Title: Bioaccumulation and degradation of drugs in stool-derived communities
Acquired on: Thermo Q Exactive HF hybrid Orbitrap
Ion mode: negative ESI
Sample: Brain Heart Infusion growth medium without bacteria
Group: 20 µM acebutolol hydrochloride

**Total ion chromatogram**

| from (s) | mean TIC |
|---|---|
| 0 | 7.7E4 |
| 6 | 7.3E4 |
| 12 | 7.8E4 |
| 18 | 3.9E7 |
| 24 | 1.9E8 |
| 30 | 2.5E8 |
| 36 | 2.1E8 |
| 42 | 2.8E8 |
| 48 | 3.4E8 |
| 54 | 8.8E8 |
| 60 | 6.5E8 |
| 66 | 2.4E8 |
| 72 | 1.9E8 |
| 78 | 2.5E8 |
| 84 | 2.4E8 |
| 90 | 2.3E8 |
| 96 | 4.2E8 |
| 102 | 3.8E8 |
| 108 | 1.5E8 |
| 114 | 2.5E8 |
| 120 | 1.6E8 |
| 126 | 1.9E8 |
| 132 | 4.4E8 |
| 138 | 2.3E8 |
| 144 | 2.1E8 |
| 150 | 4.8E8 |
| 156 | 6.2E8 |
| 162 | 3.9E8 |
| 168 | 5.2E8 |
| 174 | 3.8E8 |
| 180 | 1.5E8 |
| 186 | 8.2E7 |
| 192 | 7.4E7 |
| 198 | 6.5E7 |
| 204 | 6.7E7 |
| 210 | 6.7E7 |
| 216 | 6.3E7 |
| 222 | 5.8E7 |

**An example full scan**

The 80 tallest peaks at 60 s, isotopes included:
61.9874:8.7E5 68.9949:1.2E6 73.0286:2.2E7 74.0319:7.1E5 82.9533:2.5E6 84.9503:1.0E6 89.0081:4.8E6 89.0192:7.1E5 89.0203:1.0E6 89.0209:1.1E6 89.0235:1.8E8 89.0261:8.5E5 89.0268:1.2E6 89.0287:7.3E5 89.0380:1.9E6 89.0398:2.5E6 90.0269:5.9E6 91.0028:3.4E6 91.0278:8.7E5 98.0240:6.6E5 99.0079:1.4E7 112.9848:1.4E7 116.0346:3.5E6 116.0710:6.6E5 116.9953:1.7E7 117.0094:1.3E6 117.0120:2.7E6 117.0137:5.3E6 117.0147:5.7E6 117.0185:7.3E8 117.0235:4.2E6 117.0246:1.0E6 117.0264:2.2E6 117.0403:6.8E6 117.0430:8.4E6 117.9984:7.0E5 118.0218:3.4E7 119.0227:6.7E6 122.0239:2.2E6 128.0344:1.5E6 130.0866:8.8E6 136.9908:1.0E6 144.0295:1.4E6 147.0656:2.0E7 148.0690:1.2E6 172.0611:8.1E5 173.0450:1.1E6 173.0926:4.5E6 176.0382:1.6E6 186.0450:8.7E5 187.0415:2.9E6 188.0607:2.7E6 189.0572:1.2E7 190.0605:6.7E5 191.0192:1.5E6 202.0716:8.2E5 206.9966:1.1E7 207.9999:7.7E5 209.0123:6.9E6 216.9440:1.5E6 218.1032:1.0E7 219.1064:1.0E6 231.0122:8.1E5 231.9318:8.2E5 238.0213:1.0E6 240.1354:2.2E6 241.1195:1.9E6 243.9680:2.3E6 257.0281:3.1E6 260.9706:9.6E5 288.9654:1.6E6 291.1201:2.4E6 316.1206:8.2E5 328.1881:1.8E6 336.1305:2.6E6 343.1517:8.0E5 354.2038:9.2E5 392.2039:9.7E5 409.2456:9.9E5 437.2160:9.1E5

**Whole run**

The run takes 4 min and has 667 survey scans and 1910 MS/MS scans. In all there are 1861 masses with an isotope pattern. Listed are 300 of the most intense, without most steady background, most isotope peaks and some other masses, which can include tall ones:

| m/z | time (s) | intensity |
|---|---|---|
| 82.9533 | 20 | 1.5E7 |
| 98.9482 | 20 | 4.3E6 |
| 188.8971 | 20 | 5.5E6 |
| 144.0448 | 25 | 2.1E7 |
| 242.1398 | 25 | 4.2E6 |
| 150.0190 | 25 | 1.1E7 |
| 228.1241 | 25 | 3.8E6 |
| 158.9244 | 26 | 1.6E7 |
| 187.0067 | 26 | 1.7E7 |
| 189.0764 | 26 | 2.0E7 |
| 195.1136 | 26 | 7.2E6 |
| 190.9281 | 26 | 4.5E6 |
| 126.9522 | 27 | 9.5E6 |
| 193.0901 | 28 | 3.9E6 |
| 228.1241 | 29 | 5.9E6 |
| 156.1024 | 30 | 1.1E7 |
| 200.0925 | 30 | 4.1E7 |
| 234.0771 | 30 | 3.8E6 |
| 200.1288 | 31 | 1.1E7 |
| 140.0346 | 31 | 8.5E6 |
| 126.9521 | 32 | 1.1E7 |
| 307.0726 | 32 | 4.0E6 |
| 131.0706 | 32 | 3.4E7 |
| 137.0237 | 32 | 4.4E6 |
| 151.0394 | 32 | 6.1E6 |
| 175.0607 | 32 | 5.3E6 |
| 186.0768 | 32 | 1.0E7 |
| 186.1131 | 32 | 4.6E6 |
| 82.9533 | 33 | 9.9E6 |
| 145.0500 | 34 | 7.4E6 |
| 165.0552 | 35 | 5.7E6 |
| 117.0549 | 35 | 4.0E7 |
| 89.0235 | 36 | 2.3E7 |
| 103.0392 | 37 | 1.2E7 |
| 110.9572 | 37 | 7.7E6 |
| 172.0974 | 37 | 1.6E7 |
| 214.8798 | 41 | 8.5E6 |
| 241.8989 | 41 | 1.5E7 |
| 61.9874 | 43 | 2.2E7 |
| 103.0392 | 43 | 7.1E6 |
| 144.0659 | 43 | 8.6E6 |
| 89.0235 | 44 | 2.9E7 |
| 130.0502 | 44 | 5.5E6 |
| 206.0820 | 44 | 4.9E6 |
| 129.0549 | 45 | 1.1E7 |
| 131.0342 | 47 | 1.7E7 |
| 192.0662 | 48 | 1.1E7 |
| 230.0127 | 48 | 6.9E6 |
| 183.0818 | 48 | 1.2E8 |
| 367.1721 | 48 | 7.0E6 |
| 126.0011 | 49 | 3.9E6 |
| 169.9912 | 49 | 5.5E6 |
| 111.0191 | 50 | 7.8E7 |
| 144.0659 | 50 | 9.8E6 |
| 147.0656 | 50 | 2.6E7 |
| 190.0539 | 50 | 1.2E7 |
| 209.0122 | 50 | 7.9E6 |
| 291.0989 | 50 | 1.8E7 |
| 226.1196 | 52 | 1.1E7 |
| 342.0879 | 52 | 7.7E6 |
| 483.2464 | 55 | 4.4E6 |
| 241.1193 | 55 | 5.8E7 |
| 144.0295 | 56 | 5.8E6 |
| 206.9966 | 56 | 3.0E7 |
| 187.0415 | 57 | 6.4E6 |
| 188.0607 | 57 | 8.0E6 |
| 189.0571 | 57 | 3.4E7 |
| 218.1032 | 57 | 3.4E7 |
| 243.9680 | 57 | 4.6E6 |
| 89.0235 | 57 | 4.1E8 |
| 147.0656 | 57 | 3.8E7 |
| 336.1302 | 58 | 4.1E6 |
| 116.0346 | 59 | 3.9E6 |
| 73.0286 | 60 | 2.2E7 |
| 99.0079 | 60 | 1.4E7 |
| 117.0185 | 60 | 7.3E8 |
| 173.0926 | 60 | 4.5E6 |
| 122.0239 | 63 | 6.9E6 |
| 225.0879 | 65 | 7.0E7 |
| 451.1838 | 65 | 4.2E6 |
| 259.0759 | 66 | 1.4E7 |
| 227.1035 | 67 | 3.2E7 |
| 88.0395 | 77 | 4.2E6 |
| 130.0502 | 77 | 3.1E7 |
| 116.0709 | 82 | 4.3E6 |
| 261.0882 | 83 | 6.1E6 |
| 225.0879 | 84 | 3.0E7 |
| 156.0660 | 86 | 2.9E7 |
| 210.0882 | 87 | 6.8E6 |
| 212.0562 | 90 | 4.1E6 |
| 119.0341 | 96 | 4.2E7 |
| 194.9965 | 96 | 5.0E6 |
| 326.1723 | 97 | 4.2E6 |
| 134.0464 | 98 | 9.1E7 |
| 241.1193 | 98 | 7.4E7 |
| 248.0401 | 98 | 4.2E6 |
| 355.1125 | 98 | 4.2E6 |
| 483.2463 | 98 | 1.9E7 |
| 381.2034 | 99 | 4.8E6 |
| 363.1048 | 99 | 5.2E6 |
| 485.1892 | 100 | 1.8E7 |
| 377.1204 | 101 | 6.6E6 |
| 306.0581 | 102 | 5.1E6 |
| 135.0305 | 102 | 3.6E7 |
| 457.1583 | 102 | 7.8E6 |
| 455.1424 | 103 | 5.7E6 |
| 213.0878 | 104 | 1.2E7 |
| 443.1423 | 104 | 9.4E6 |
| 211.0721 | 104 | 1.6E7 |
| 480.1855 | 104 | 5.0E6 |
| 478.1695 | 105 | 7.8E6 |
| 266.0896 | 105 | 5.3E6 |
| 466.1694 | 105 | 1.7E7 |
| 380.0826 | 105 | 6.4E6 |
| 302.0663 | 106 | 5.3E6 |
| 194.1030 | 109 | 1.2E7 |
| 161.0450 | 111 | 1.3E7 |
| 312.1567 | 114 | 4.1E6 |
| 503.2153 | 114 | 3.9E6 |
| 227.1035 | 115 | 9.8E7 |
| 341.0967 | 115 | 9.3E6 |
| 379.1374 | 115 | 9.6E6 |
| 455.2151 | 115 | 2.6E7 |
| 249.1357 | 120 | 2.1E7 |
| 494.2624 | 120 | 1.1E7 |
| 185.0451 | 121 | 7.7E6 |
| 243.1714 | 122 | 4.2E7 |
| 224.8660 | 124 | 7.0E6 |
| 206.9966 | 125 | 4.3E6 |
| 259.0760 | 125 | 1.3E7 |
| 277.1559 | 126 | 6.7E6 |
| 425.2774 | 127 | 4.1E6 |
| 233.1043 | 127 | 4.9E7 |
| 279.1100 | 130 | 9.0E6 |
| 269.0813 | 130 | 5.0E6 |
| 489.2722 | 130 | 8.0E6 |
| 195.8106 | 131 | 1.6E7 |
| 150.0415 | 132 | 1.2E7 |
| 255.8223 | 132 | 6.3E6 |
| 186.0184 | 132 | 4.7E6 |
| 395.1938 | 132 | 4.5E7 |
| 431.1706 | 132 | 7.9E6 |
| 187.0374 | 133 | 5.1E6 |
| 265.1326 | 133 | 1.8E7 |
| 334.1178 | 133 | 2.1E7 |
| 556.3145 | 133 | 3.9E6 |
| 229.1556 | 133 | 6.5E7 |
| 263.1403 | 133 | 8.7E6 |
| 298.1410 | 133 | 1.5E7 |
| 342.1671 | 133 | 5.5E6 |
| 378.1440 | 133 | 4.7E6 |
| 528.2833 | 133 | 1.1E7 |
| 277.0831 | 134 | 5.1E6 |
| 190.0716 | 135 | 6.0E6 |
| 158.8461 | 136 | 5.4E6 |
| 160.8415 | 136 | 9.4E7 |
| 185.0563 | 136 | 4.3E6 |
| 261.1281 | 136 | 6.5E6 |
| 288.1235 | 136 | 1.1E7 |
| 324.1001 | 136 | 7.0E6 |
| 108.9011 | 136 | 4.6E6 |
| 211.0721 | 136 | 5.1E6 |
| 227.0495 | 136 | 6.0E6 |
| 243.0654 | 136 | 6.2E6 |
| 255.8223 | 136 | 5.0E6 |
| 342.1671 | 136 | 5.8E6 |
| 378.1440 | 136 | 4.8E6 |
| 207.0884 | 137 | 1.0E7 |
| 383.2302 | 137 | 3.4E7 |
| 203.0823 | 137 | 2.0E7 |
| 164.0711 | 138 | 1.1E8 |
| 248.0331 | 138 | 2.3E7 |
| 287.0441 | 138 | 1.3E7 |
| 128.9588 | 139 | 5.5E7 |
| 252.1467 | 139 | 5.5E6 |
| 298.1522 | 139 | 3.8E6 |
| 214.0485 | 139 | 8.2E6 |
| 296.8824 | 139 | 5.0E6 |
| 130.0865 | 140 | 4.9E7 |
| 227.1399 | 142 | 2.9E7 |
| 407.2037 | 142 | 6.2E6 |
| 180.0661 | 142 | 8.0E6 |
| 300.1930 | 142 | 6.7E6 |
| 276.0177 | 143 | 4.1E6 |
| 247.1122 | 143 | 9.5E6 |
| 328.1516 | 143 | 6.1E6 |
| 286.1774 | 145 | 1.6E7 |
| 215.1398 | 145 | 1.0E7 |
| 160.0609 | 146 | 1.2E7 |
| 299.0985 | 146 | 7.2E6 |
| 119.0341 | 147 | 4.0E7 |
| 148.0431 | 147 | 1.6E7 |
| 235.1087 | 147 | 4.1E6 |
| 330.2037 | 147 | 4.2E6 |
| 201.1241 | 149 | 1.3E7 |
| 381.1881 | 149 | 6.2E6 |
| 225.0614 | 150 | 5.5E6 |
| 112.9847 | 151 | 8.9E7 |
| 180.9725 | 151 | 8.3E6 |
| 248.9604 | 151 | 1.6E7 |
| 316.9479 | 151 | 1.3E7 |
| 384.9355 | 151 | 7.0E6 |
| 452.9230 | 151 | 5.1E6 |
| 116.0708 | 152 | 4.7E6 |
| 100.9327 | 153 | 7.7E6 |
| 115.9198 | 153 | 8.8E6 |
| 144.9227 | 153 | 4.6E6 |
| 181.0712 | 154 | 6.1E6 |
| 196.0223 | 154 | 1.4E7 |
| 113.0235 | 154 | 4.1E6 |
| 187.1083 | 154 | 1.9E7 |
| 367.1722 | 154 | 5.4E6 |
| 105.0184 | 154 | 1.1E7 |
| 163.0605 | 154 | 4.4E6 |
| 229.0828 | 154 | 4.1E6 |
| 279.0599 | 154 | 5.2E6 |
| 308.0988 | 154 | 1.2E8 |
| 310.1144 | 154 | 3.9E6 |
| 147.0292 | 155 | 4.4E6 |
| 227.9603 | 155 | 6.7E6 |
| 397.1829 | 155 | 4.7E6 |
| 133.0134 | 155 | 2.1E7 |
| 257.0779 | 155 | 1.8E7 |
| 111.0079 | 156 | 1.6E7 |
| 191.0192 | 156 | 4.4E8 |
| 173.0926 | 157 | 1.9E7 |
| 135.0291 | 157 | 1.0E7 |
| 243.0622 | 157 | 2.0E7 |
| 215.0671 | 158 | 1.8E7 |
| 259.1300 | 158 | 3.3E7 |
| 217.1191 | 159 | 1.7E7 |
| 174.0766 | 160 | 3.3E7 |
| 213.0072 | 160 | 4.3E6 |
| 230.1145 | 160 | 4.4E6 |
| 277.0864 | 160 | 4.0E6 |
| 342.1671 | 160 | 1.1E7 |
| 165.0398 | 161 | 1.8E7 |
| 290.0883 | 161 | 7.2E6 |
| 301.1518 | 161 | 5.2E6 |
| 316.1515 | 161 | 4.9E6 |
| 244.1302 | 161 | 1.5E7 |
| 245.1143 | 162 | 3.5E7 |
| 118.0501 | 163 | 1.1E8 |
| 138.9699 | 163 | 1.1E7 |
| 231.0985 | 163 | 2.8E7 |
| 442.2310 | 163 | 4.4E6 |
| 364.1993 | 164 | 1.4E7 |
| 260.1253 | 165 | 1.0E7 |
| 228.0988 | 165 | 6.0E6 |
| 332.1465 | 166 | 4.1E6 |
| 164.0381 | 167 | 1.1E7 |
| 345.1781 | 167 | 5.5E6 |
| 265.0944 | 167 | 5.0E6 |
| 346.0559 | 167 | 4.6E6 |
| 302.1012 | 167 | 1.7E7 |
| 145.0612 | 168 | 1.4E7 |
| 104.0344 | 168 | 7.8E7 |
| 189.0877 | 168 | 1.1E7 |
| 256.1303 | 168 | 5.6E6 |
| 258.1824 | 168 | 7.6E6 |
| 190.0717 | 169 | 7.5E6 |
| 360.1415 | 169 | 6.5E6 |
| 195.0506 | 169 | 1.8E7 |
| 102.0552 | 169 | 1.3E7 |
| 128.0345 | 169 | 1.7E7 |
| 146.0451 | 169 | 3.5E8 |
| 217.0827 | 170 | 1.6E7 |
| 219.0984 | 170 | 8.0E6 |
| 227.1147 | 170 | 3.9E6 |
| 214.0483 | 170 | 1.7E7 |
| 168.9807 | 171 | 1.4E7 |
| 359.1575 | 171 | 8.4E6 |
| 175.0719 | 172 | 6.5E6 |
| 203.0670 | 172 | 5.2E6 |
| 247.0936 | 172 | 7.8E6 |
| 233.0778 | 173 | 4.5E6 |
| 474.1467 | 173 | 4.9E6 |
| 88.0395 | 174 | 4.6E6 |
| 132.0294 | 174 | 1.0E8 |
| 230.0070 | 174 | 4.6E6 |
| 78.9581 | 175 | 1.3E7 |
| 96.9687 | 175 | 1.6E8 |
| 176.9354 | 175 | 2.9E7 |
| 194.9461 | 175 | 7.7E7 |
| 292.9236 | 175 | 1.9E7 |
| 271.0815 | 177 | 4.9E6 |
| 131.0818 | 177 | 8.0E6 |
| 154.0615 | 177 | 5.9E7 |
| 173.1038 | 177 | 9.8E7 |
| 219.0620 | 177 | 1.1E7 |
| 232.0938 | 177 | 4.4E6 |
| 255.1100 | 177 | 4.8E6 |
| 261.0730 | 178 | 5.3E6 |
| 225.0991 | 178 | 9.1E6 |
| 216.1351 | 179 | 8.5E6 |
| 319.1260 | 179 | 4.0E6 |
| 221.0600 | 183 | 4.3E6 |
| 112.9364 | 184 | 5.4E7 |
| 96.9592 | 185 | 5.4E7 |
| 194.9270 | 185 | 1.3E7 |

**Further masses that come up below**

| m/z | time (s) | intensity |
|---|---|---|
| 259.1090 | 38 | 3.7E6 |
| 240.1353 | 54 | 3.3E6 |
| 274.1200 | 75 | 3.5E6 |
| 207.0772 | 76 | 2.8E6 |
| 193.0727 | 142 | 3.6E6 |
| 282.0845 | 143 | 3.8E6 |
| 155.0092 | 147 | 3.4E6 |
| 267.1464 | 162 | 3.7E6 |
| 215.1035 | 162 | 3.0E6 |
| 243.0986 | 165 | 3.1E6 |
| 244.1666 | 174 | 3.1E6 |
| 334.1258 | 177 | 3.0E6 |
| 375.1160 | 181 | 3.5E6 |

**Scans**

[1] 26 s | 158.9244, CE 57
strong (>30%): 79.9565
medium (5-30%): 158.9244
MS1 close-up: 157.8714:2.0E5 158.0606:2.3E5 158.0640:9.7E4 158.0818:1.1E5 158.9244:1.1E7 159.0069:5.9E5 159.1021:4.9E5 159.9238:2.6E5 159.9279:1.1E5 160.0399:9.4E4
[M-H]- of CH4O3S3, probably (sulfodisulfanyl)methane, CSSS(=O)(=O)O. This scan alone may not settle the call.
Chance of each structure for CH4O3S3 [M-H]-:
(sulfodisulfanyl)methane, CSSS(=O)(=O)O: 74%
other: 26%

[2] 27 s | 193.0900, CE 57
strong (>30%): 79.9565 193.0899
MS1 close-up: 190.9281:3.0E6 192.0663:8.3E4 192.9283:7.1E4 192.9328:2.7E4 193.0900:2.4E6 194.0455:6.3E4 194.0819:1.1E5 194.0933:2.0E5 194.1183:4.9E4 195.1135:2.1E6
Tentatively octane-1-sulfonic acid, CCCCCCCCS(=O)(=O)O (C8H18O3S, [M-H]-). Likely class: Organic sulfonic acids and derivatives.
Chance of each structure for C8H18O3S [M-H]-:
octane-1-sulfonic acid, CCCCCCCCS(=O)(=O)O: 66%
other: 34%

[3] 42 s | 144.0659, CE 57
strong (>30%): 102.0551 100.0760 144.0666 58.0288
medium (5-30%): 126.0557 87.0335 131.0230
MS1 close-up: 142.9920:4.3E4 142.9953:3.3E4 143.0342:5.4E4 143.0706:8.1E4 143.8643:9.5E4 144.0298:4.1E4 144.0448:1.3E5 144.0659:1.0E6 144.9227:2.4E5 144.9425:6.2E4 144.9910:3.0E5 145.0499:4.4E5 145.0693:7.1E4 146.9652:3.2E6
[M-H]- of C6H11NO3, probably 4-acetamidobutanoate, CC(=O)NCCCC(=O)O. Likely class: Carboxylic acids and derivatives.
Fragment ions:
144.0666: precursor
126.0557: C6H8NO2-
102.0551: C4H8NO2-
100.0760: C5H10NO-
58.0288: C2H4NO-
Chance of each structure for C6H11NO3 [M-H]-:
4-acetamidobutanoate, CC(=O)NCCCC(=O)O: 89%
other: 11%

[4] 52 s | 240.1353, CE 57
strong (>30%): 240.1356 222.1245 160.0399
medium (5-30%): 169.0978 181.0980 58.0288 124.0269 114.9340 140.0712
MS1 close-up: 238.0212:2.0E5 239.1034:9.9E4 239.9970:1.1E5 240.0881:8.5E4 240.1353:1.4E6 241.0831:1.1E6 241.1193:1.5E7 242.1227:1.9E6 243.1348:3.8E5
Tentatively CC(C)CC1NC(=O)C(CCC(N)=O)NC1=O or a related isomer (C11H19N3O3, [M-H]-). Likely class: Carboxylic acids and derivatives.
Fragment ions:
240.1356: precursor
222.1245: C11H16N3O2-
181.0980: C9H13N2O2-
169.0978: C8H13N2O2-
140.0712: C7H10NO2-
58.0288: C2H4NO-

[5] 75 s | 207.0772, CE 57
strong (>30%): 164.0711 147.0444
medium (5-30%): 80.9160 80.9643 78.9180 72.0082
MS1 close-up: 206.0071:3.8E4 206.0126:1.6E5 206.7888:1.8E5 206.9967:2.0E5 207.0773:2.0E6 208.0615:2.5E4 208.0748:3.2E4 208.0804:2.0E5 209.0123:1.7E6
[M-H]- of C10H12N2O3, probably N-carbamoylphenylalanine, NC(=O)NC(Cc1ccccc1)C(=O)O. Likely class: Carboxylic acids and derivatives.
Fragment ions:
164.0711: C9H10NO2-
147.0444: C9H7O2- (*C(Cc1ccccc1)C(=O)O)
72.0082: C2H2NO2-
Chance of each structure for C10H12N2O3 [M-H]-:
N-carbamoylphenylalanine, NC(=O)NC(Cc1ccccc1)C(=O)O: 77%
other: 23%

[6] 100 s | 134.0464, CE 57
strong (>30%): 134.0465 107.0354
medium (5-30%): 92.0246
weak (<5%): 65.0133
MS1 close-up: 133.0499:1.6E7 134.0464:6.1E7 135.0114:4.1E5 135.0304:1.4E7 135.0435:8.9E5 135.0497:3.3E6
Tentatively Adenine, Nc1nc[nH]c2ncnc1-2 (C5H5N5, [M-H]-). This scan alone may not settle the call.
Fragment ions:
134.0465: precursor
107.0354: C4H3N4-
92.0246: C4H2N3-
65.0133: C3HN2-
Chance of each structure for C5H5N5 [M-H]-:
Adenine, Nc1nc[nH]c2ncnc1-2: 61%
other: 39%

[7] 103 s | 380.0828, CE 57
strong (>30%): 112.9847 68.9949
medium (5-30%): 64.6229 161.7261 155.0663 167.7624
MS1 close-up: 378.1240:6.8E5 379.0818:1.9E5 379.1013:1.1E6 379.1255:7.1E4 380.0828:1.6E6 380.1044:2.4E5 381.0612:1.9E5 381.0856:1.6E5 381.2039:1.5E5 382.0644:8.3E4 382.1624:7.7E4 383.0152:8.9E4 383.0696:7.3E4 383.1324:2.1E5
[M+CF3COO]- of C10H13N5O4, probably Adenosine, Nc1ncnc2c1ncn2C1OC(CO)C(O)C1O. This ion alone may not settle the call.
Fragment ions:
112.9847: C2F3O2-
68.9949: CF3-

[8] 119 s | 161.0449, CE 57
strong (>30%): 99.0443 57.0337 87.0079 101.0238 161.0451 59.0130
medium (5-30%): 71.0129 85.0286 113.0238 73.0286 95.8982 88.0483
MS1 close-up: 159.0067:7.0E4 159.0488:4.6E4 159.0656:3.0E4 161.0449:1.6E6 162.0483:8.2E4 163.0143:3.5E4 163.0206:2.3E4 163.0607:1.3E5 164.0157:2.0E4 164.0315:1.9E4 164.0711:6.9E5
C6H10O5, [M-H]-: Meglutol or an isomer (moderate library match). CC(O)(CC(=O)O)CC(=O)O. Class: Lipids and lipid-like molecules > Fatty Acyls.
Fragment ions:
161.0451: precursor
101.0238: C4H5O3-
99.0443: C5H7O2-
73.0286: C3H5O2-
59.0130: C2H3O2-
57.0337: C3H5O-

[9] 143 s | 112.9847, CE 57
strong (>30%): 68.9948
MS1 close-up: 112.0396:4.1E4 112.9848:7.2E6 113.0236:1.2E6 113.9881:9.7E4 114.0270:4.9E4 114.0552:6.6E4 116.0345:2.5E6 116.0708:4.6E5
[M-H]- of C2HF3O2, probably Trifluoroacetic acid, O=C(O)C(F)(F)F. Likely class: Carboxylic acids and derivatives.
Fragment ions:
68.9948: CF3-
Chance of each structure for C2HF3O2 [M-H]-:
Trifluoroacetic acid, O=C(O)C(F)(F)F: 82%
other: 18%

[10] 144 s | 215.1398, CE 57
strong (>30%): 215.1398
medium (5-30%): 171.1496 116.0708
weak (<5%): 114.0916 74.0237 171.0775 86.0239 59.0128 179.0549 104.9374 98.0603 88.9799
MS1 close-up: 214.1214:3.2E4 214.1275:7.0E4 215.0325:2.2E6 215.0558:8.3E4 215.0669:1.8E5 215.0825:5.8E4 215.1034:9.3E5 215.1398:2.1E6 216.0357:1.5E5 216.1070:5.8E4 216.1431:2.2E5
Tentatively Valylvaline, CC(C)C(N)C(=O)NC(C(=O)O)C(C)C or a related isomer (C10H20N2O3, [M-H]-). Likely class: Carboxylic acids and derivatives. The spectrum may be mixed.
Fragment ions:
215.1398: precursor
171.1496: C9H19N2O-
171.0775: C7H11N2O3-
116.0708: C5H10NO2-
114.0916: C6H12NO-
98.0603: C5H8NO-
86.0239: C3H4NO2-
74.0237: C2H4NO2-
59.0128: C2H3O2-

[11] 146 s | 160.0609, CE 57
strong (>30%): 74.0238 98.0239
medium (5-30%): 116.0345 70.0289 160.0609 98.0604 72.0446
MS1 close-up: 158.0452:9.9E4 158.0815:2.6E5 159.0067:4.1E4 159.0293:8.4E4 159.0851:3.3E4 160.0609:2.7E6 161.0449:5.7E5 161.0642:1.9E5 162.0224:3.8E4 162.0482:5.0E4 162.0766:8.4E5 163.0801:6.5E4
C6H11NO4, [M-H]-, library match (level 2). SMILES CC(=O)NC(C(=O)O)C(C)O.
Fragment ions:
160.0609: precursor
116.0345: C4H6NO3-
98.0239: C4H4NO2-
74.0238: C2H4NO2- glycinate
72.0446: C3H6NO-
70.0289: C3H4NO-

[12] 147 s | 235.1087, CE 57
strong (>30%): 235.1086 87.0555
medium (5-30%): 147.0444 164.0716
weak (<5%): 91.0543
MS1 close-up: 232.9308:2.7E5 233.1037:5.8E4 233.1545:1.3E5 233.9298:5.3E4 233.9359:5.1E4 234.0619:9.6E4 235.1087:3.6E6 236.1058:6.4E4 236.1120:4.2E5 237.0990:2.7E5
[M-H]-, C12H16N2O3, CC(N)C(=O)NC(Cc1ccccc1)C(=O)O, Ala-phe [level 2].
Fragment ions:
235.1086: precursor
164.0716: C9H10NO2- (*NC(Cc1ccccc1)C(=O)O)
147.0444: C9H7O2- (*C(Cc1ccccc1)C(=O)O)
91.0543: C7H7- (*Cc1ccccc1)
87.0555: C3H7N2O-

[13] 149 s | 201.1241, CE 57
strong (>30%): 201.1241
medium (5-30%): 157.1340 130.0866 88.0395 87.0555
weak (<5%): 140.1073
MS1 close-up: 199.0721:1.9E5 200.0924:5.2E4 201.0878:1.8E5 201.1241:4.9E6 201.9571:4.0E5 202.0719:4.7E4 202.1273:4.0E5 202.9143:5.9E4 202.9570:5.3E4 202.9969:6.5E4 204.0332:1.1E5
Putatively Ala-Leu (C9H18N2O3, [M-H]-): CC(C)CC(NC(=O)C(C)N)C(=O)O The isomer Ala-Ile (CCC(C)C(NC(=O)C(C)N)C(=O)O) fits about as well.
Fragment ions:
201.1241: precursor
157.1340: C8H17N2O-
140.1073: C8H14NO-
130.0866: C6H12NO2-
87.0555: C3H7N2O-

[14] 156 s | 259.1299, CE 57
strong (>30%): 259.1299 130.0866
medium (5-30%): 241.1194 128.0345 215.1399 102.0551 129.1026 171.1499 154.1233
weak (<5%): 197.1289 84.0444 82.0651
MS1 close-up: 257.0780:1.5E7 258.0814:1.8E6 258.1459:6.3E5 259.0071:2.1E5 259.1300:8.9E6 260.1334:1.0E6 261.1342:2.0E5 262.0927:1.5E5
Tentatively Leu-Glu, CC(C)CC(N)C(=O)NC(CCC(=O)O)C(=O)O or a related isomer (C11H20N2O5, [M-H]-). Likely class: Carboxylic acids and derivatives.
Fragment ions:
259.1299: precursor
241.1194: C11H17N2O4-
215.1399: C10H19N2O3-
197.1289: C10H17N2O2-
171.1499: C9H19N2O-
154.1233: C9H16NO-
130.0866: C6H12NO2-
129.1026: C6H13N2O-
128.0345: C5H6NO3-
102.0551: C4H8NO2-
84.0444: C4H6NO-
82.0651: C5H8N-
Chance of each structure for C11H20N2O5 [M-H]-:
Leu-Glu, CC(C)CC(N)C(=O)NC(CCC(=O)O)C(=O)O: 10%
Isoleucylglutamate, CCC(C)C(N)C(=O)NC(CCC(=O)O)C(=O)O: 7%
other: 83%

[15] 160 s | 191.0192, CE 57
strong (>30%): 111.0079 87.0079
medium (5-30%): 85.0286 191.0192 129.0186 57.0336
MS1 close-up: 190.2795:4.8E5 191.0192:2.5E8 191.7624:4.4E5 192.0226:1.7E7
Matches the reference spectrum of Citric acid. Formula C6H8O7, ion [M-H]-, structure O=C(O)CC(O)(CC(=O)O)C(=O)O. Isomers are not excluded.
Fragment ions:
191.0192: precursor
129.0186: C5H5O4-
111.0079: C5H3O3-
87.0079: C3H3O3-
85.0286: C4H5O2-
57.0336: C3H5O-

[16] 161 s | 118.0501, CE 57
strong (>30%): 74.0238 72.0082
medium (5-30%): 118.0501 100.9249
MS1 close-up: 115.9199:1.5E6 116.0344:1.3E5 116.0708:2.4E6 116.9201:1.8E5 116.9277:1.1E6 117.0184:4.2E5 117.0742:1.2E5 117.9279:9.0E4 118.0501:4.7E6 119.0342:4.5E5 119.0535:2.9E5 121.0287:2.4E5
[M-H]- of C4H9NO3: threonine, CC(O)C(N)C(=O)O.
Fragment ions:
118.0501: precursor
74.0238: C2H4NO2- glycinate
72.0082: C2H2NO2-
Chance of each structure for C4H9NO3 [M-H]-:
threonine, CC(O)C(N)C(=O)O: 93%
other: 7%

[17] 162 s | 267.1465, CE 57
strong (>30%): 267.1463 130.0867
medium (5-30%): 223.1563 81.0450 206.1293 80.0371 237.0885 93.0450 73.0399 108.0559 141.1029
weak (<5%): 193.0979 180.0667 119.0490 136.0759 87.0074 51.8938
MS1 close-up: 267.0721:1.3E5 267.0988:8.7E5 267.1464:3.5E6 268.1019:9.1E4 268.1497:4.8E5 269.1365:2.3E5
Tentatively Histidinyl-Leucine, CC(C)CC(NC(=O)C(N)Cc1c[nH]cn1)C(=O)O or a related isomer (C12H20N4O3, [M-H]-).
Fragment ions:
267.1463: precursor
223.1563: C11H19N4O-
206.1293: C11H16N3O-
193.0979: C10H13N2O2-
180.0667: C9H10NO3-
141.1029: C7H13N2O-
136.0759: C8H10NO-
130.0867: C6H12NO2-
119.0490: C8H7O-
108.0559: C5H6N3-
93.0450: C5H5N2-
87.0074: C3H3O3-
81.0450: C4H5N2-
73.0399: C2H5N2O-
Chance of each structure for C12H20N4O3 [M-H]-:
Histidinyl-Leucine, CC(C)CC(NC(=O)C(N)Cc1c[nH]cn1)C(=O)O: 26%
Histidinyl-Isoleucine, CCC(C)C(NC(=O)C(N)Cc1c[nH]cn1)C(=O)O: 16%
other: 58%

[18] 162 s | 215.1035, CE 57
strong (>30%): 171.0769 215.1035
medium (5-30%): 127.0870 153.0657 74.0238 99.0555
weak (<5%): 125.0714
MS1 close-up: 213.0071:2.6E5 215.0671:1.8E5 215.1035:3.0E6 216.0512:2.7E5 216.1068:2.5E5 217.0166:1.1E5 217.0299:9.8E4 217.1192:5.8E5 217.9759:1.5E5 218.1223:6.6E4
Likely prolylthreonine, CC(O)C(NC(=O)C1CCCN1)C(=O)O or a close isomer (C9H16N2O4, [M-H]-). Likely class: Carboxylic acids and derivatives.
Fragment ions:
215.1035: precursor
171.0769: C7H11N2O3-
153.0657: C7H9N2O2-
127.0870: C6H11N2O-
125.0714: C6H9N2O-
99.0555: C4H7N2O-
74.0238: C2H4NO2-

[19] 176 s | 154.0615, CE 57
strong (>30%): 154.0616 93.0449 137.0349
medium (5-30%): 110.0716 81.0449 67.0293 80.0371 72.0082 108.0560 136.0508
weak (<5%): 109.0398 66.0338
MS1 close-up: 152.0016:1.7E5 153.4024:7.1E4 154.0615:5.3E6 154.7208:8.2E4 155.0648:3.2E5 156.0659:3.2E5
histidine, C6H9N3O2, [M-H]-, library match (level 2). SMILES NC(Cc1cnc[nH]1)C(=O)O. Class: Organic acids and derivatives > Carboxylic acids and derivatives.
Fragment ions:
154.0616: precursor
137.0349: C6H5N2O2-
136.0508: C6H6N3O-
110.0716: C5H8N3-
109.0398: C5H5N2O-
108.0560: C5H6N3-
93.0449: C5H5N2-
81.0449: C4H5N2- (*Cc1cnc[nH]1)
72.0082: C2H2NO2-
67.0293: C3H3N2-
66.0338: C4H4N-

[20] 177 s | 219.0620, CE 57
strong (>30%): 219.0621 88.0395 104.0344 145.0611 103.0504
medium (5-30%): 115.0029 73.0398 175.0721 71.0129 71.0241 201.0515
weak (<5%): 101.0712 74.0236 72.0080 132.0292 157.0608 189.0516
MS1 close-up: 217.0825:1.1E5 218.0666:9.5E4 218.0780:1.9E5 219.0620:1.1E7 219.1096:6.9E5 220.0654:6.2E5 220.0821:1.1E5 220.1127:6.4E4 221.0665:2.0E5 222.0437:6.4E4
Tentatively H-ser-asp-oh, NC(CO)C(=O)NC(CC(=O)O)C(=O)O or a related isomer (C7H12N2O6, [M-H]-). Likely class: Carboxylic acids and derivatives.
Fragment ions:
219.0621: precursor
201.0515: C7H9N2O5-
189.0516: C6H9N2O5-
175.0721: C6H11N2O4-
157.0608: C6H9N2O3-
145.0611: C5H9N2O3-
132.0292: C4H6NO4-
115.0029: C4H3O4-
104.0344: C3H6NO3-
103.0504: C3H7N2O2-
101.0712: C4H9N2O-
88.0395: C3H6NO2-
74.0236: C2H4NO2-
73.0398: C2H5N2O-
72.0080: C2H2NO2-
71.0241: C2H3N2O-
71.0129: C3H3O2-

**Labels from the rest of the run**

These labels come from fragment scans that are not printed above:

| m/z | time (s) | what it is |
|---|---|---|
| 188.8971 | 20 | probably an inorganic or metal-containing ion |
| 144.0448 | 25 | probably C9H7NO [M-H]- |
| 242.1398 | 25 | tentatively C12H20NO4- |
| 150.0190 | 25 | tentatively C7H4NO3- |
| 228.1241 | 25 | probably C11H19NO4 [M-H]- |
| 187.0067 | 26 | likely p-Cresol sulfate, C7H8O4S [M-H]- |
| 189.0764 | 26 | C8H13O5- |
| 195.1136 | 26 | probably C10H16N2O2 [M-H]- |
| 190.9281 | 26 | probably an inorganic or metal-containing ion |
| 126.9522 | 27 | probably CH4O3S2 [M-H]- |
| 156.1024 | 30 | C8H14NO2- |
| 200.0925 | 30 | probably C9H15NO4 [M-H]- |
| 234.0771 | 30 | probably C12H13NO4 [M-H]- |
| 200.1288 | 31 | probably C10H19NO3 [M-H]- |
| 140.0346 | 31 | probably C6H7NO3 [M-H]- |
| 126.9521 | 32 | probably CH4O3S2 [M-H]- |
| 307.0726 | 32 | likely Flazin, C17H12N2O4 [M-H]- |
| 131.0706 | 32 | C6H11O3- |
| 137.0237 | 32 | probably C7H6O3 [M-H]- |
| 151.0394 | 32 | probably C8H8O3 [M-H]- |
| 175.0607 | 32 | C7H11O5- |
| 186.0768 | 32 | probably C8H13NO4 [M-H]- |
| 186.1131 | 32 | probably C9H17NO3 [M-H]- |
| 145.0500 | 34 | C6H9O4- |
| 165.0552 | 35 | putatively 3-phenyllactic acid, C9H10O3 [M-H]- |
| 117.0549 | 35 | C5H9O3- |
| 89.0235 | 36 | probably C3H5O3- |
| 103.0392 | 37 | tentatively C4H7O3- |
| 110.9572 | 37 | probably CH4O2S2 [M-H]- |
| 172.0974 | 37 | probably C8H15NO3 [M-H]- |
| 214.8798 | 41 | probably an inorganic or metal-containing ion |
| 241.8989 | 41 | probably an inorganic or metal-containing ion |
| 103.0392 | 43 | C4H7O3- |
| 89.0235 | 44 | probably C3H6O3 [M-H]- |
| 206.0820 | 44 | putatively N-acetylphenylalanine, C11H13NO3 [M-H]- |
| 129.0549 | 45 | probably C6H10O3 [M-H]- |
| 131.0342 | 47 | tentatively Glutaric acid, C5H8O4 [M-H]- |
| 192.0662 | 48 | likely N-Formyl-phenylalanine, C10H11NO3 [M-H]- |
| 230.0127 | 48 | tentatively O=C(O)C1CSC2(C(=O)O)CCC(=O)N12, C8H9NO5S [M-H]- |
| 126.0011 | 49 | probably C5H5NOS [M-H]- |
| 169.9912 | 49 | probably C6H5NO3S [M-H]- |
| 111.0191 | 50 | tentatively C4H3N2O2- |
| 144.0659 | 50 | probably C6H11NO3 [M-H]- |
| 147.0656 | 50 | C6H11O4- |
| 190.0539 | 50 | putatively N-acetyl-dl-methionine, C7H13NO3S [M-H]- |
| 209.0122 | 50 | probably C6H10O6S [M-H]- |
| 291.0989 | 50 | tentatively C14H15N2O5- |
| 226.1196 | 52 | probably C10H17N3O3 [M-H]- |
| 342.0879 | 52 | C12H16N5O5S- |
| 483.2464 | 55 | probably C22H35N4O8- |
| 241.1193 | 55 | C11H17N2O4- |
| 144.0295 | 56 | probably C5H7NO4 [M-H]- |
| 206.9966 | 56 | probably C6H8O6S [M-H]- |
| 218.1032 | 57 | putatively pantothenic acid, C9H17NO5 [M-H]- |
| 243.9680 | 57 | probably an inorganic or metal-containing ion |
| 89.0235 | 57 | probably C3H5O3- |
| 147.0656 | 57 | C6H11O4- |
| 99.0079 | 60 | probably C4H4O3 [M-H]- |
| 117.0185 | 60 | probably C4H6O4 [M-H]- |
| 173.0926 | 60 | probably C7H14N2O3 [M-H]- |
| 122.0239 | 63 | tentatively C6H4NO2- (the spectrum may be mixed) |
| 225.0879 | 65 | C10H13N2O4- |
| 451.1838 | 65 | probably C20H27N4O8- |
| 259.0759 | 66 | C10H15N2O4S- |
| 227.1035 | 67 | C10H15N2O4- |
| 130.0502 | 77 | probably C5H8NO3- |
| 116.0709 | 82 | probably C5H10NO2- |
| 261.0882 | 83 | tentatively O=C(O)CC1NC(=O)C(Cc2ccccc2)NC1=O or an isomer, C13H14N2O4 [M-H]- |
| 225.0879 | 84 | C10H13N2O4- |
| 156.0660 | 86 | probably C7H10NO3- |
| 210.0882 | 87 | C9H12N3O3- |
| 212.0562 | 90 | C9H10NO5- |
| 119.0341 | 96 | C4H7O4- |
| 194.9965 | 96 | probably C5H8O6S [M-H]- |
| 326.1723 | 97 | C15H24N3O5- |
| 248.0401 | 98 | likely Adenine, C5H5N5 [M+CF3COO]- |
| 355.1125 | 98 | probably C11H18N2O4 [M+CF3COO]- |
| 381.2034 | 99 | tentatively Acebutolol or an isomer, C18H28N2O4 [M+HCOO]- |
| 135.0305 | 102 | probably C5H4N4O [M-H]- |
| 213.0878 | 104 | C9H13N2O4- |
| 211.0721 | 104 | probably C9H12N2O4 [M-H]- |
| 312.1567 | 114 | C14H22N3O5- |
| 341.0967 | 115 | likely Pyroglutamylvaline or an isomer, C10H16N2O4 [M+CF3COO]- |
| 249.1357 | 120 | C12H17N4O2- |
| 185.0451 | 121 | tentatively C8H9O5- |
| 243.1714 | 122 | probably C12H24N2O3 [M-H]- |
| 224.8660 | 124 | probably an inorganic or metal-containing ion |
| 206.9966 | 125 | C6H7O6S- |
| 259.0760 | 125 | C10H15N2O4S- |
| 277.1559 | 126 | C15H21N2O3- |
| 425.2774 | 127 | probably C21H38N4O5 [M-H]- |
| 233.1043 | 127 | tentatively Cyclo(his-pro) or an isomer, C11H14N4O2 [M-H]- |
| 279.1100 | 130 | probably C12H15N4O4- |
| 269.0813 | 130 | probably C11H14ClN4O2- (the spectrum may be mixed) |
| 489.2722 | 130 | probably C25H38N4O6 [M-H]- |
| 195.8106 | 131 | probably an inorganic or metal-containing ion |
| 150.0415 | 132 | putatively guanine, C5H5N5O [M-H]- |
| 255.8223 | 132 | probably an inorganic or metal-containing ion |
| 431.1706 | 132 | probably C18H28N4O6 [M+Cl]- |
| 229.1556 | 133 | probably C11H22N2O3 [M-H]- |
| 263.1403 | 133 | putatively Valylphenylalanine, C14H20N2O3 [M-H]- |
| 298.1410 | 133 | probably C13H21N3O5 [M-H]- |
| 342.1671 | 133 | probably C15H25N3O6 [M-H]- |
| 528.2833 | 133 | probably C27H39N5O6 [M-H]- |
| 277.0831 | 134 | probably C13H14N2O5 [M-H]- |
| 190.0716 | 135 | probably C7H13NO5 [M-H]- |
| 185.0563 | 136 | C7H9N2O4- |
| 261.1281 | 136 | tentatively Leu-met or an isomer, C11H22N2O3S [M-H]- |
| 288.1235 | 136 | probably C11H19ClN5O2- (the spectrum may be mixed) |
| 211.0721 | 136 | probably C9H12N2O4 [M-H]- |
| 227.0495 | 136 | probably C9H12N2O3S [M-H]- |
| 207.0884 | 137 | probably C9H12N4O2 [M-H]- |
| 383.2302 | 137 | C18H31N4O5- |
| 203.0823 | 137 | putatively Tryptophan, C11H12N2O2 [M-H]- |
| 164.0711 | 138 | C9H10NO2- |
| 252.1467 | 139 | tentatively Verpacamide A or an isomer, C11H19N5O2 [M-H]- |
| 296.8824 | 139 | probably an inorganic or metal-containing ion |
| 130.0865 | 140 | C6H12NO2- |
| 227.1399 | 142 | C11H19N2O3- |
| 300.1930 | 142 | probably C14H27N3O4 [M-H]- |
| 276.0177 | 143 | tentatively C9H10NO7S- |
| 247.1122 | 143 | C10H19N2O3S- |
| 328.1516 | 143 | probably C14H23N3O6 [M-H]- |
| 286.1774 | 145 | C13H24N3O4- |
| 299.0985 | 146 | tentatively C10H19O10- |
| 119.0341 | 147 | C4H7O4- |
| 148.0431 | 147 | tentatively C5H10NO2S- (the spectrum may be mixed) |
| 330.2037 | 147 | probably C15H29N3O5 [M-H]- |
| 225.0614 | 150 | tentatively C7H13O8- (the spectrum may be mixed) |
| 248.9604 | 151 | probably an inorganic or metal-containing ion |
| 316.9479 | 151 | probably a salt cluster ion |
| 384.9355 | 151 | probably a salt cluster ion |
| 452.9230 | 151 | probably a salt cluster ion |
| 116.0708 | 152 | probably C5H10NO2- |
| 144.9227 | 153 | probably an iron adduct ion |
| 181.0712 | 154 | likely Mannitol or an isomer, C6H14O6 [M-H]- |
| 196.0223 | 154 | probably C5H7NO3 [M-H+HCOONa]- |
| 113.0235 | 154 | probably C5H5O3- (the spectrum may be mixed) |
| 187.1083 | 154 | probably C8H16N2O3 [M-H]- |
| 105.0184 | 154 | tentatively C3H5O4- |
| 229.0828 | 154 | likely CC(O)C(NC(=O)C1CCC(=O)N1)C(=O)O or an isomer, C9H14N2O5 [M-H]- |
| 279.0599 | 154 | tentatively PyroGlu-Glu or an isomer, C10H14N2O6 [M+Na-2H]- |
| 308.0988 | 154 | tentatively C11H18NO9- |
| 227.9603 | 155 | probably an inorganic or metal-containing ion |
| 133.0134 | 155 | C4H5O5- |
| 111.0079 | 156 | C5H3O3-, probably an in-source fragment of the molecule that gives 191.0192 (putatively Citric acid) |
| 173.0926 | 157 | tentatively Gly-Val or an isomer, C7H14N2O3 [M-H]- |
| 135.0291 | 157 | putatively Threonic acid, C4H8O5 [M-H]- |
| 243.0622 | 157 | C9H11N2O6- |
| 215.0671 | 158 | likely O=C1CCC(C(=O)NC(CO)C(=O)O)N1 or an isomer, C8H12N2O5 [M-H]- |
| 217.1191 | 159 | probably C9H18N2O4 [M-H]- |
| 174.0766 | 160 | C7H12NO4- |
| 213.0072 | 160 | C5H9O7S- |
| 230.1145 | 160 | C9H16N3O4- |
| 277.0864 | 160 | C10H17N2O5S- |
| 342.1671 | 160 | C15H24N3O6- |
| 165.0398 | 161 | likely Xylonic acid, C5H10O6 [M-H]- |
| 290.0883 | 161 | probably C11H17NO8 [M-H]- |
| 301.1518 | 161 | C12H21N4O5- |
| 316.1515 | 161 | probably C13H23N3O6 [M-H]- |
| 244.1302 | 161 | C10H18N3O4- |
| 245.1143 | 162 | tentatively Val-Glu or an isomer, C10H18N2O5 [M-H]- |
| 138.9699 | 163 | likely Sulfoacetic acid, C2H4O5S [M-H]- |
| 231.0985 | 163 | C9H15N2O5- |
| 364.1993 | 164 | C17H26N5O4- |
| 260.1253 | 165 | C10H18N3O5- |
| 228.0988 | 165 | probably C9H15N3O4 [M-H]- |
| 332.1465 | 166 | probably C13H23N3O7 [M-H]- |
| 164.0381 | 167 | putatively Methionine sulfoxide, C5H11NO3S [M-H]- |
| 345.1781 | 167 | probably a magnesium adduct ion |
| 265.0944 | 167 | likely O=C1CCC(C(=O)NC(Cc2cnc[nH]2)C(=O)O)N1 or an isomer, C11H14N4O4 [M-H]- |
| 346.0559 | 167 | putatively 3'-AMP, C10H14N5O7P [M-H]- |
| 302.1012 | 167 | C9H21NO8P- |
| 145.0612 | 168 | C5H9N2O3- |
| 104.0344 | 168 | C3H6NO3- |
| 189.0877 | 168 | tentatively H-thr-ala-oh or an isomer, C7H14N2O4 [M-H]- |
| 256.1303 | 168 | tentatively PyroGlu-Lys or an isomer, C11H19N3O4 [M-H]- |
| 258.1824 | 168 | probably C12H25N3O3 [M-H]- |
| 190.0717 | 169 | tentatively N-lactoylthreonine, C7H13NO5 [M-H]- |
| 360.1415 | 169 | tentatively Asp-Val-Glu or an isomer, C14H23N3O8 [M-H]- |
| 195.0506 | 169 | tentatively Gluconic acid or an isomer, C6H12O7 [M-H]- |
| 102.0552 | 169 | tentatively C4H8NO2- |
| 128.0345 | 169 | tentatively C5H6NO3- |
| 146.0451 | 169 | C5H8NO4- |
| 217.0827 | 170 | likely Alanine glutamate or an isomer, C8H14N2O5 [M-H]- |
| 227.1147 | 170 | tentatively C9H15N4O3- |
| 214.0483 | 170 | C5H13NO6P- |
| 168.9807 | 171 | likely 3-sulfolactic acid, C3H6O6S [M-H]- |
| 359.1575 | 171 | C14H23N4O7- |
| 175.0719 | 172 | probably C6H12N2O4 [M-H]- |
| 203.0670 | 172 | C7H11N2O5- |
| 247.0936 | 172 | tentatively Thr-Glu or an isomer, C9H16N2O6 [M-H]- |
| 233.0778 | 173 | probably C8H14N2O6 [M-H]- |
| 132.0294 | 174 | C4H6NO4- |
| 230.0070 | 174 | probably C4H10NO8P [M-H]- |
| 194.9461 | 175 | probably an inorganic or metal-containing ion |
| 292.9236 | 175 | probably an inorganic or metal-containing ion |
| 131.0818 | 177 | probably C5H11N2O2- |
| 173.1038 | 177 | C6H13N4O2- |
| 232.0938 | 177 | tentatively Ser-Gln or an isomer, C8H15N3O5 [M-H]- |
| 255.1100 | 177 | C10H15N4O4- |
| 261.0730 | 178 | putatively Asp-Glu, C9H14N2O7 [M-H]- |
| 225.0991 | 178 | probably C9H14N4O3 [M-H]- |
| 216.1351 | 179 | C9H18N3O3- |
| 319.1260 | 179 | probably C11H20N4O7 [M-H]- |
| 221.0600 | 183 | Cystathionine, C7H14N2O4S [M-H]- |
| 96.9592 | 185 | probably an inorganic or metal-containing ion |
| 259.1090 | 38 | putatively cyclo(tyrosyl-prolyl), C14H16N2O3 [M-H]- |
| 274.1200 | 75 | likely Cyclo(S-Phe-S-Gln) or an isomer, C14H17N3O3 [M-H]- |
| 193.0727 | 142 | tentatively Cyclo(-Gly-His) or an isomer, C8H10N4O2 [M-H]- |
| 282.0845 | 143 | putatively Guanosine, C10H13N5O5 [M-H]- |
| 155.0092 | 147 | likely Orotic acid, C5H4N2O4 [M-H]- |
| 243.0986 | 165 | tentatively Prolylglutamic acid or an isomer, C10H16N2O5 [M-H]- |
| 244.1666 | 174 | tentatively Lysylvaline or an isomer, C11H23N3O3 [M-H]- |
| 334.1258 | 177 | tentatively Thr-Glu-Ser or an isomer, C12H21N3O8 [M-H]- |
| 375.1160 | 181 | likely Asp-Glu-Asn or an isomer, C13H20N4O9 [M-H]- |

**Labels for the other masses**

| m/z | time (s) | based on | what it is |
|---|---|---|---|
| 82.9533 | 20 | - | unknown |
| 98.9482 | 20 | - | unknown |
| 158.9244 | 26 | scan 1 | likely (sulfodisulfanyl)methane, CH4O3S3 [M-H]- |
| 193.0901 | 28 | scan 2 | tentatively octane-1-sulfonic acid, C8H18O3S [M-H]-, usually a lab contaminant |
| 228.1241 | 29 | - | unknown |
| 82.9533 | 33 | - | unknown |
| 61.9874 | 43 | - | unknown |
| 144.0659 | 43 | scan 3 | likely 4-acetamidobutanoate, C6H11NO3 [M-H]- |
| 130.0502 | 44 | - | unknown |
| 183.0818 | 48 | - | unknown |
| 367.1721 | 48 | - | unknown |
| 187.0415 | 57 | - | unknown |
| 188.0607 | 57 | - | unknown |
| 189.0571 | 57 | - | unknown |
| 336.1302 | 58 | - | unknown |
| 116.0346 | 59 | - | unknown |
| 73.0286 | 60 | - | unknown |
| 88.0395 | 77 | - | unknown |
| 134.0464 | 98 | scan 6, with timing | probably [M-H]- of the molecule that gives 248.0401 (likely Adenine) |
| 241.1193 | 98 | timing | probably [M-H]- of the molecule that gives 355.1125 (C11H18N2O4) |
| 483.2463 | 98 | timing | probably [2M-H]- of the molecule that gives 355.1125 (C11H18N2O4) |
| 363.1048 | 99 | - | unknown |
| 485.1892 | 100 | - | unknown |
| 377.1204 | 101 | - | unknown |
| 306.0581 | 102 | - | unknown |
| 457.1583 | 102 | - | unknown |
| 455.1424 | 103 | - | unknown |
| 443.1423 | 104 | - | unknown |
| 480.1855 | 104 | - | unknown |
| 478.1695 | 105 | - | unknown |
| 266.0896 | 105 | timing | probably [M-H]- of the molecule that gives 380.0826 (likely Adenosine) |
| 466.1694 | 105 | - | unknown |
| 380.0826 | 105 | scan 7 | likely Adenosine, C10H13N5O4 [M+CF3COO]- |
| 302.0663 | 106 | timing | probably [M+Cl]- of the molecule that gives 380.0826 (likely Adenosine) |
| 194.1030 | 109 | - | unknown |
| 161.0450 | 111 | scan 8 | tentatively Meglutol or an isomer, C6H10O5 [M-H]- |
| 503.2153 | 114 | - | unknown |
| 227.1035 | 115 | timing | probably [M-H]- of the molecule that gives 341.0967 (likely Pyroglutamylvaline or an isomer) |
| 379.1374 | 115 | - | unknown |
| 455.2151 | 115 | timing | probably [2M-H]- of the molecule that gives 341.0967 (likely Pyroglutamylvaline or an isomer) |
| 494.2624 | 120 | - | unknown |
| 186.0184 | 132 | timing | probably [M+Cl]- of the molecule that gives 150.0415 (putatively guanine) |
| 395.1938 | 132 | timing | probably [M-H]- of the molecule that gives 431.1706 (C18H28N4O6) |
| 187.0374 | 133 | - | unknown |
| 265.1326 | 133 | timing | probably [M+Cl]- of the molecule that gives 229.1556 (C11H22N2O3) |
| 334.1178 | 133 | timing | probably [M+Cl]- of the molecule that gives 298.1410 (C13H21N3O5) |
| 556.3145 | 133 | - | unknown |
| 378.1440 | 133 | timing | probably [M+Cl]- of the molecule that gives 342.1671 (C15H25N3O6) |
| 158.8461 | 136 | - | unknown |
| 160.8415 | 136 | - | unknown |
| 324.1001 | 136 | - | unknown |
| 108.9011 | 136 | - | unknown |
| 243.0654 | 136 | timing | probably [M+Cl]- of the molecule that gives 207.0884 (C9H12N4O2) |
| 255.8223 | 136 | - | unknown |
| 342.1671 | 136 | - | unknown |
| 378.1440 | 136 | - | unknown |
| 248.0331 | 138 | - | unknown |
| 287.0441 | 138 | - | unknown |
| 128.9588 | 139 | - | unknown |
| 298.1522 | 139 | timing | probably [M+HCOO]- of the molecule that gives 252.1467 (tentatively Verpacamide A or an isomer) |
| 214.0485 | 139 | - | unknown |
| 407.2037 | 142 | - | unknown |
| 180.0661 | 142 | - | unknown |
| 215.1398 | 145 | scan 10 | tentatively Valylvaline or an isomer, C10H20N2O3 [M-H]- (the spectrum may be mixed) |
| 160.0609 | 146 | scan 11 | putatively CC(=O)NC(C(=O)O)C(C)O, C6H11NO4 [M-H]- |
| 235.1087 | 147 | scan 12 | putatively Ala-phe, C12H16N2O3 [M-H]- |
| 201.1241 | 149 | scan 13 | putatively Ala-Leu or an isomer, C9H18N2O3 [M-H]- |
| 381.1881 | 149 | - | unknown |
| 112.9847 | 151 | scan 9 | likely Trifluoroacetic acid, C2HF3O2 [M-H]-, usually a lab contaminant |
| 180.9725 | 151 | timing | probably [M-H+HCOONa]- of the molecule that gives 112.9847 (likely Trifluoroacetic acid), usually a lab contaminant |
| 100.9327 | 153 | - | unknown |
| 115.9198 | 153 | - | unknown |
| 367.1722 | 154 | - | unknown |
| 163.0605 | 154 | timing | probably [M-H-H2O]- of the molecule that gives 181.0712 (likely Mannitol or an isomer) |
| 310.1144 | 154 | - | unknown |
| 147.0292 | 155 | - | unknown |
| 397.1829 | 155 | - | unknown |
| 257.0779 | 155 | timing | probably [M-H]- of the molecule that gives 279.0599 (tentatively PyroGlu-Glu or an isomer) |
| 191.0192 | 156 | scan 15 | putatively Citric acid, C6H8O7 [M-H]- |
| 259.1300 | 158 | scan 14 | tentatively Leu-Glu or an isomer, C11H20N2O5 [M-H]- |
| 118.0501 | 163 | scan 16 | threonine, C4H9NO3 [M-H]- |
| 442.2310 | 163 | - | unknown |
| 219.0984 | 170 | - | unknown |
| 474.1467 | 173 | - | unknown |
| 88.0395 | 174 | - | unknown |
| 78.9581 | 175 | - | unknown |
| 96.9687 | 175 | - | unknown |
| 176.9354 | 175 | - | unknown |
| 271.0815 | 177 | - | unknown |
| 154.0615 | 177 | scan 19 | putatively histidine, C6H9N3O2 [M-H]- |
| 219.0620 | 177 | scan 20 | tentatively H-ser-asp-oh or an isomer, C7H12N2O6 [M-H]- |
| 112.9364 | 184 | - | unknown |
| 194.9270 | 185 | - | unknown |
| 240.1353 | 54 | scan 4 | tentatively CC(C)CC1NC(=O)C(CCC(N)=O)NC1=O or an isomer, C11H19N3O3 [M-H]- |
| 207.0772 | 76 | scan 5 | likely N-carbamoylphenylalanine, C10H12N2O3 [M-H]- |
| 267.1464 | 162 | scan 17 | tentatively Histidinyl-Leucine or an isomer, C12H20N4O3 [M-H]- |
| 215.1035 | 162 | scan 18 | likely prolylthreonine or an isomer, C9H16N2O4 [M-H]- |

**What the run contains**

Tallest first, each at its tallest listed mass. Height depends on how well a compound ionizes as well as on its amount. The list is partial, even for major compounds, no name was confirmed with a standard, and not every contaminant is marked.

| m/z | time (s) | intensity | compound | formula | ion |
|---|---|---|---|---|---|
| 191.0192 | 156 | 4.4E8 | putatively Citric acid | C6H8O7 | [M-H]- |
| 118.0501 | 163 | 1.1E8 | threonine | C4H9NO3 | [M-H]- |
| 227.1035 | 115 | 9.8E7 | likely Pyroglutamylvaline or an isomer | C10H16N2O4 | probably [M-H]- |
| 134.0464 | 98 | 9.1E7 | likely Adenine | C5H5N5 | probably [M-H]- |
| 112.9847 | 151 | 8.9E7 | likely Trifluoroacetic acid, usually a lab contaminant | C2HF3O2 | [M-H]- |
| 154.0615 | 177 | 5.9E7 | putatively histidine | C6H9N3O2 | [M-H]- |
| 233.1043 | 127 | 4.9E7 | tentatively Cyclo(his-pro) or an isomer | C11H14N4O2 | [M-H]- |
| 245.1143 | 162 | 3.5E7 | tentatively Val-Glu or an isomer | C10H18N2O5 | [M-H]- |
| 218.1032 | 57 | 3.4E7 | putatively pantothenic acid | C9H17NO5 | [M-H]- |
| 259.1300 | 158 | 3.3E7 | tentatively Leu-Glu or an isomer | C11H20N2O5 | [M-H]- |
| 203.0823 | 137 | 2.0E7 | putatively Tryptophan | C11H12N2O2 | [M-H]- |
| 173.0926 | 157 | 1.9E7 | tentatively Gly-Val or an isomer | C7H14N2O3 | [M-H]- |
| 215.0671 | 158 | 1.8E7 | likely O=C1CCC(C(=O)NC(CO)C(=O)O)N1 or an isomer | C8H12N2O5 | [M-H]- |
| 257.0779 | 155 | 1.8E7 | tentatively PyroGlu-Glu or an isomer | C10H14N2O6 | probably [M-H]- |
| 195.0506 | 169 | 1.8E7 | tentatively Gluconic acid or an isomer | C6H12O7 | [M-H]- |
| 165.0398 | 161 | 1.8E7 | likely Xylonic acid | C5H10O6 | [M-H]- |
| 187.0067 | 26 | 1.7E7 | likely p-Cresol sulfate | C7H8O4S | [M-H]- |
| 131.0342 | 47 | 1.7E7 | tentatively Glutaric acid | C5H8O4 | [M-H]- |
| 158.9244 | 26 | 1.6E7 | likely (sulfodisulfanyl)methane | CH4O3S3 | [M-H]- |
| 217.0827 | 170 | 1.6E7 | likely Alanine glutamate or an isomer | C8H14N2O5 | [M-H]- |
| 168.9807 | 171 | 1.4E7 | likely 3-sulfolactic acid | C3H6O6S | [M-H]- |
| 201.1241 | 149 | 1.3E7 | putatively Ala-Leu or an isomer | C9H18N2O3 | [M-H]- |
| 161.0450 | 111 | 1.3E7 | tentatively Meglutol or an isomer | C6H10O5 | [M-H]- |
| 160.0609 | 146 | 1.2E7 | putatively CC(=O)NC(C(=O)O)C(C)O | C6H11NO4 | [M-H]- |
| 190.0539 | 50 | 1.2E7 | putatively N-acetyl-dl-methionine | C7H13NO3S | [M-H]- |
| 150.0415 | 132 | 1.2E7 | putatively guanine | C5H5N5O | [M-H]- |
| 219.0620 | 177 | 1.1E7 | tentatively H-ser-asp-oh or an isomer | C7H12N2O6 | [M-H]- |
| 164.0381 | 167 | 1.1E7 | putatively Methionine sulfoxide | C5H11NO3S | [M-H]- |
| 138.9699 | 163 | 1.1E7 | likely Sulfoacetic acid | C2H4O5S | [M-H]- |
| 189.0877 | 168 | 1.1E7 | tentatively H-thr-ala-oh or an isomer | C7H14N2O4 | [M-H]- |
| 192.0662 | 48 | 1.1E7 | likely N-Formyl-phenylalanine | C10H11NO3 | [M-H]- |
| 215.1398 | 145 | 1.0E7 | tentatively Valylvaline or an isomer (the spectrum may be mixed) | C10H20N2O3 | [M-H]- |
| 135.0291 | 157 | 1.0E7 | putatively Threonic acid | C4H8O5 | [M-H]- |
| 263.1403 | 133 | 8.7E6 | putatively Valylphenylalanine | C14H20N2O3 | [M-H]- |
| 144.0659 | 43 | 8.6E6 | likely 4-acetamidobutanoate | C6H11NO3 | [M-H]- |
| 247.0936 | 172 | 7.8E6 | tentatively Thr-Glu or an isomer | C9H16N2O6 | [M-H]- |
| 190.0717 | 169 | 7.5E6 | tentatively N-lactoylthreonine | C7H13NO5 | [M-H]- |
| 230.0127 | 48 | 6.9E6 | tentatively O=C(O)C1CSC2(C(=O)O)CCC(=O)N12 | C8H9NO5S | [M-H]- |
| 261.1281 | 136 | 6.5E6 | tentatively Leu-met or an isomer | C11H22N2O3S | [M-H]- |
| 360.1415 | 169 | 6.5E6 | tentatively Asp-Val-Glu or an isomer | C14H23N3O8 | [M-H]- |
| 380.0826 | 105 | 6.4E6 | likely Adenosine | C10H13N5O4 | [M+CF3COO]- |
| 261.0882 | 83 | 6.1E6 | tentatively O=C(O)CC1NC(=O)C(Cc2ccccc2)NC1=O or an isomer | C13H14N2O4 | [M-H]- |
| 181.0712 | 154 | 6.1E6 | likely Mannitol or an isomer | C6H14O6 | [M-H]- |
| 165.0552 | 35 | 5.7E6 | putatively 3-phenyllactic acid | C9H10O3 | [M-H]- |
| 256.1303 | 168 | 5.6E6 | tentatively PyroGlu-Lys or an isomer | C11H19N3O4 | [M-H]- |
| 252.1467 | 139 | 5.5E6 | tentatively Verpacamide A or an isomer | C11H19N5O2 | [M-H]- |
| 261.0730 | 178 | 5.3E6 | putatively Asp-Glu | C9H14N2O7 | [M-H]- |
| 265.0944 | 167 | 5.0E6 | likely O=C1CCC(C(=O)NC(Cc2cnc[nH]2)C(=O)O)N1 or an isomer | C11H14N4O4 | [M-H]- |
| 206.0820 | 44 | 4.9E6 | putatively N-acetylphenylalanine | C11H13NO3 | [M-H]- |
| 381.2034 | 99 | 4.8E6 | tentatively Acebutolol or an isomer | C18H28N2O4 | [M+HCOO]- |
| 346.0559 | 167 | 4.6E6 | putatively 3'-AMP | C10H14N5O7P | [M-H]- |
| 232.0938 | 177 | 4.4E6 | tentatively Ser-Gln or an isomer | C8H15N3O5 | [M-H]- |
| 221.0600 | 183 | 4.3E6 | Cystathionine | C7H14N2O4S | [M-H]- |
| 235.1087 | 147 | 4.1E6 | putatively Ala-phe | C12H16N2O3 | [M-H]- |
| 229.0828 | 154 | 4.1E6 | likely CC(O)C(NC(=O)C1CCC(=O)N1)C(=O)O or an isomer | C9H14N2O5 | [M-H]- |
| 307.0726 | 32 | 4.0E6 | likely Flazin | C17H12N2O4 | [M-H]- |
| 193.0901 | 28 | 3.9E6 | tentatively octane-1-sulfonic acid, usually a lab contaminant | C8H18O3S | [M-H]- |
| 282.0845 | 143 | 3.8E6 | putatively Guanosine | C10H13N5O5 | [M-H]- |
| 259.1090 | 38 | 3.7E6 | putatively cyclo(tyrosyl-prolyl) | C14H16N2O3 | [M-H]- |
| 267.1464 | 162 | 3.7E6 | tentatively Histidinyl-Leucine or an isomer | C12H20N4O3 | [M-H]- |
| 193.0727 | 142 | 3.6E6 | tentatively Cyclo(-Gly-His) or an isomer | C8H10N4O2 | [M-H]- |
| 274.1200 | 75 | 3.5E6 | likely Cyclo(S-Phe-S-Gln) or an isomer | C14H17N3O3 | [M-H]- |
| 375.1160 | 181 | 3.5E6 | likely Asp-Glu-Asn or an isomer | C13H20N4O9 | [M-H]- |
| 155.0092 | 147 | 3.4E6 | likely Orotic acid | C5H4N2O4 | [M-H]- |
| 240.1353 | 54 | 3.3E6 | tentatively CC(C)CC1NC(=O)C(CCC(N)=O)NC1=O or an isomer | C11H19N3O3 | [M-H]- |
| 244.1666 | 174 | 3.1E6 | tentatively Lysylvaline or an isomer | C11H23N3O3 | [M-H]- |
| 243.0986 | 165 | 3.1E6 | tentatively Prolylglutamic acid or an isomer | C10H16N2O5 | [M-H]- |
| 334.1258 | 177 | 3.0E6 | tentatively Thr-Glu-Ser or an isomer | C12H21N3O8 | [M-H]- |
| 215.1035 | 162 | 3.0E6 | likely prolylthreonine or an isomer | C9H16N2O4 | [M-H]- |
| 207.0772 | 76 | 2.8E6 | likely N-carbamoylphenylalanine | C10H12N2O3 | [M-H]- |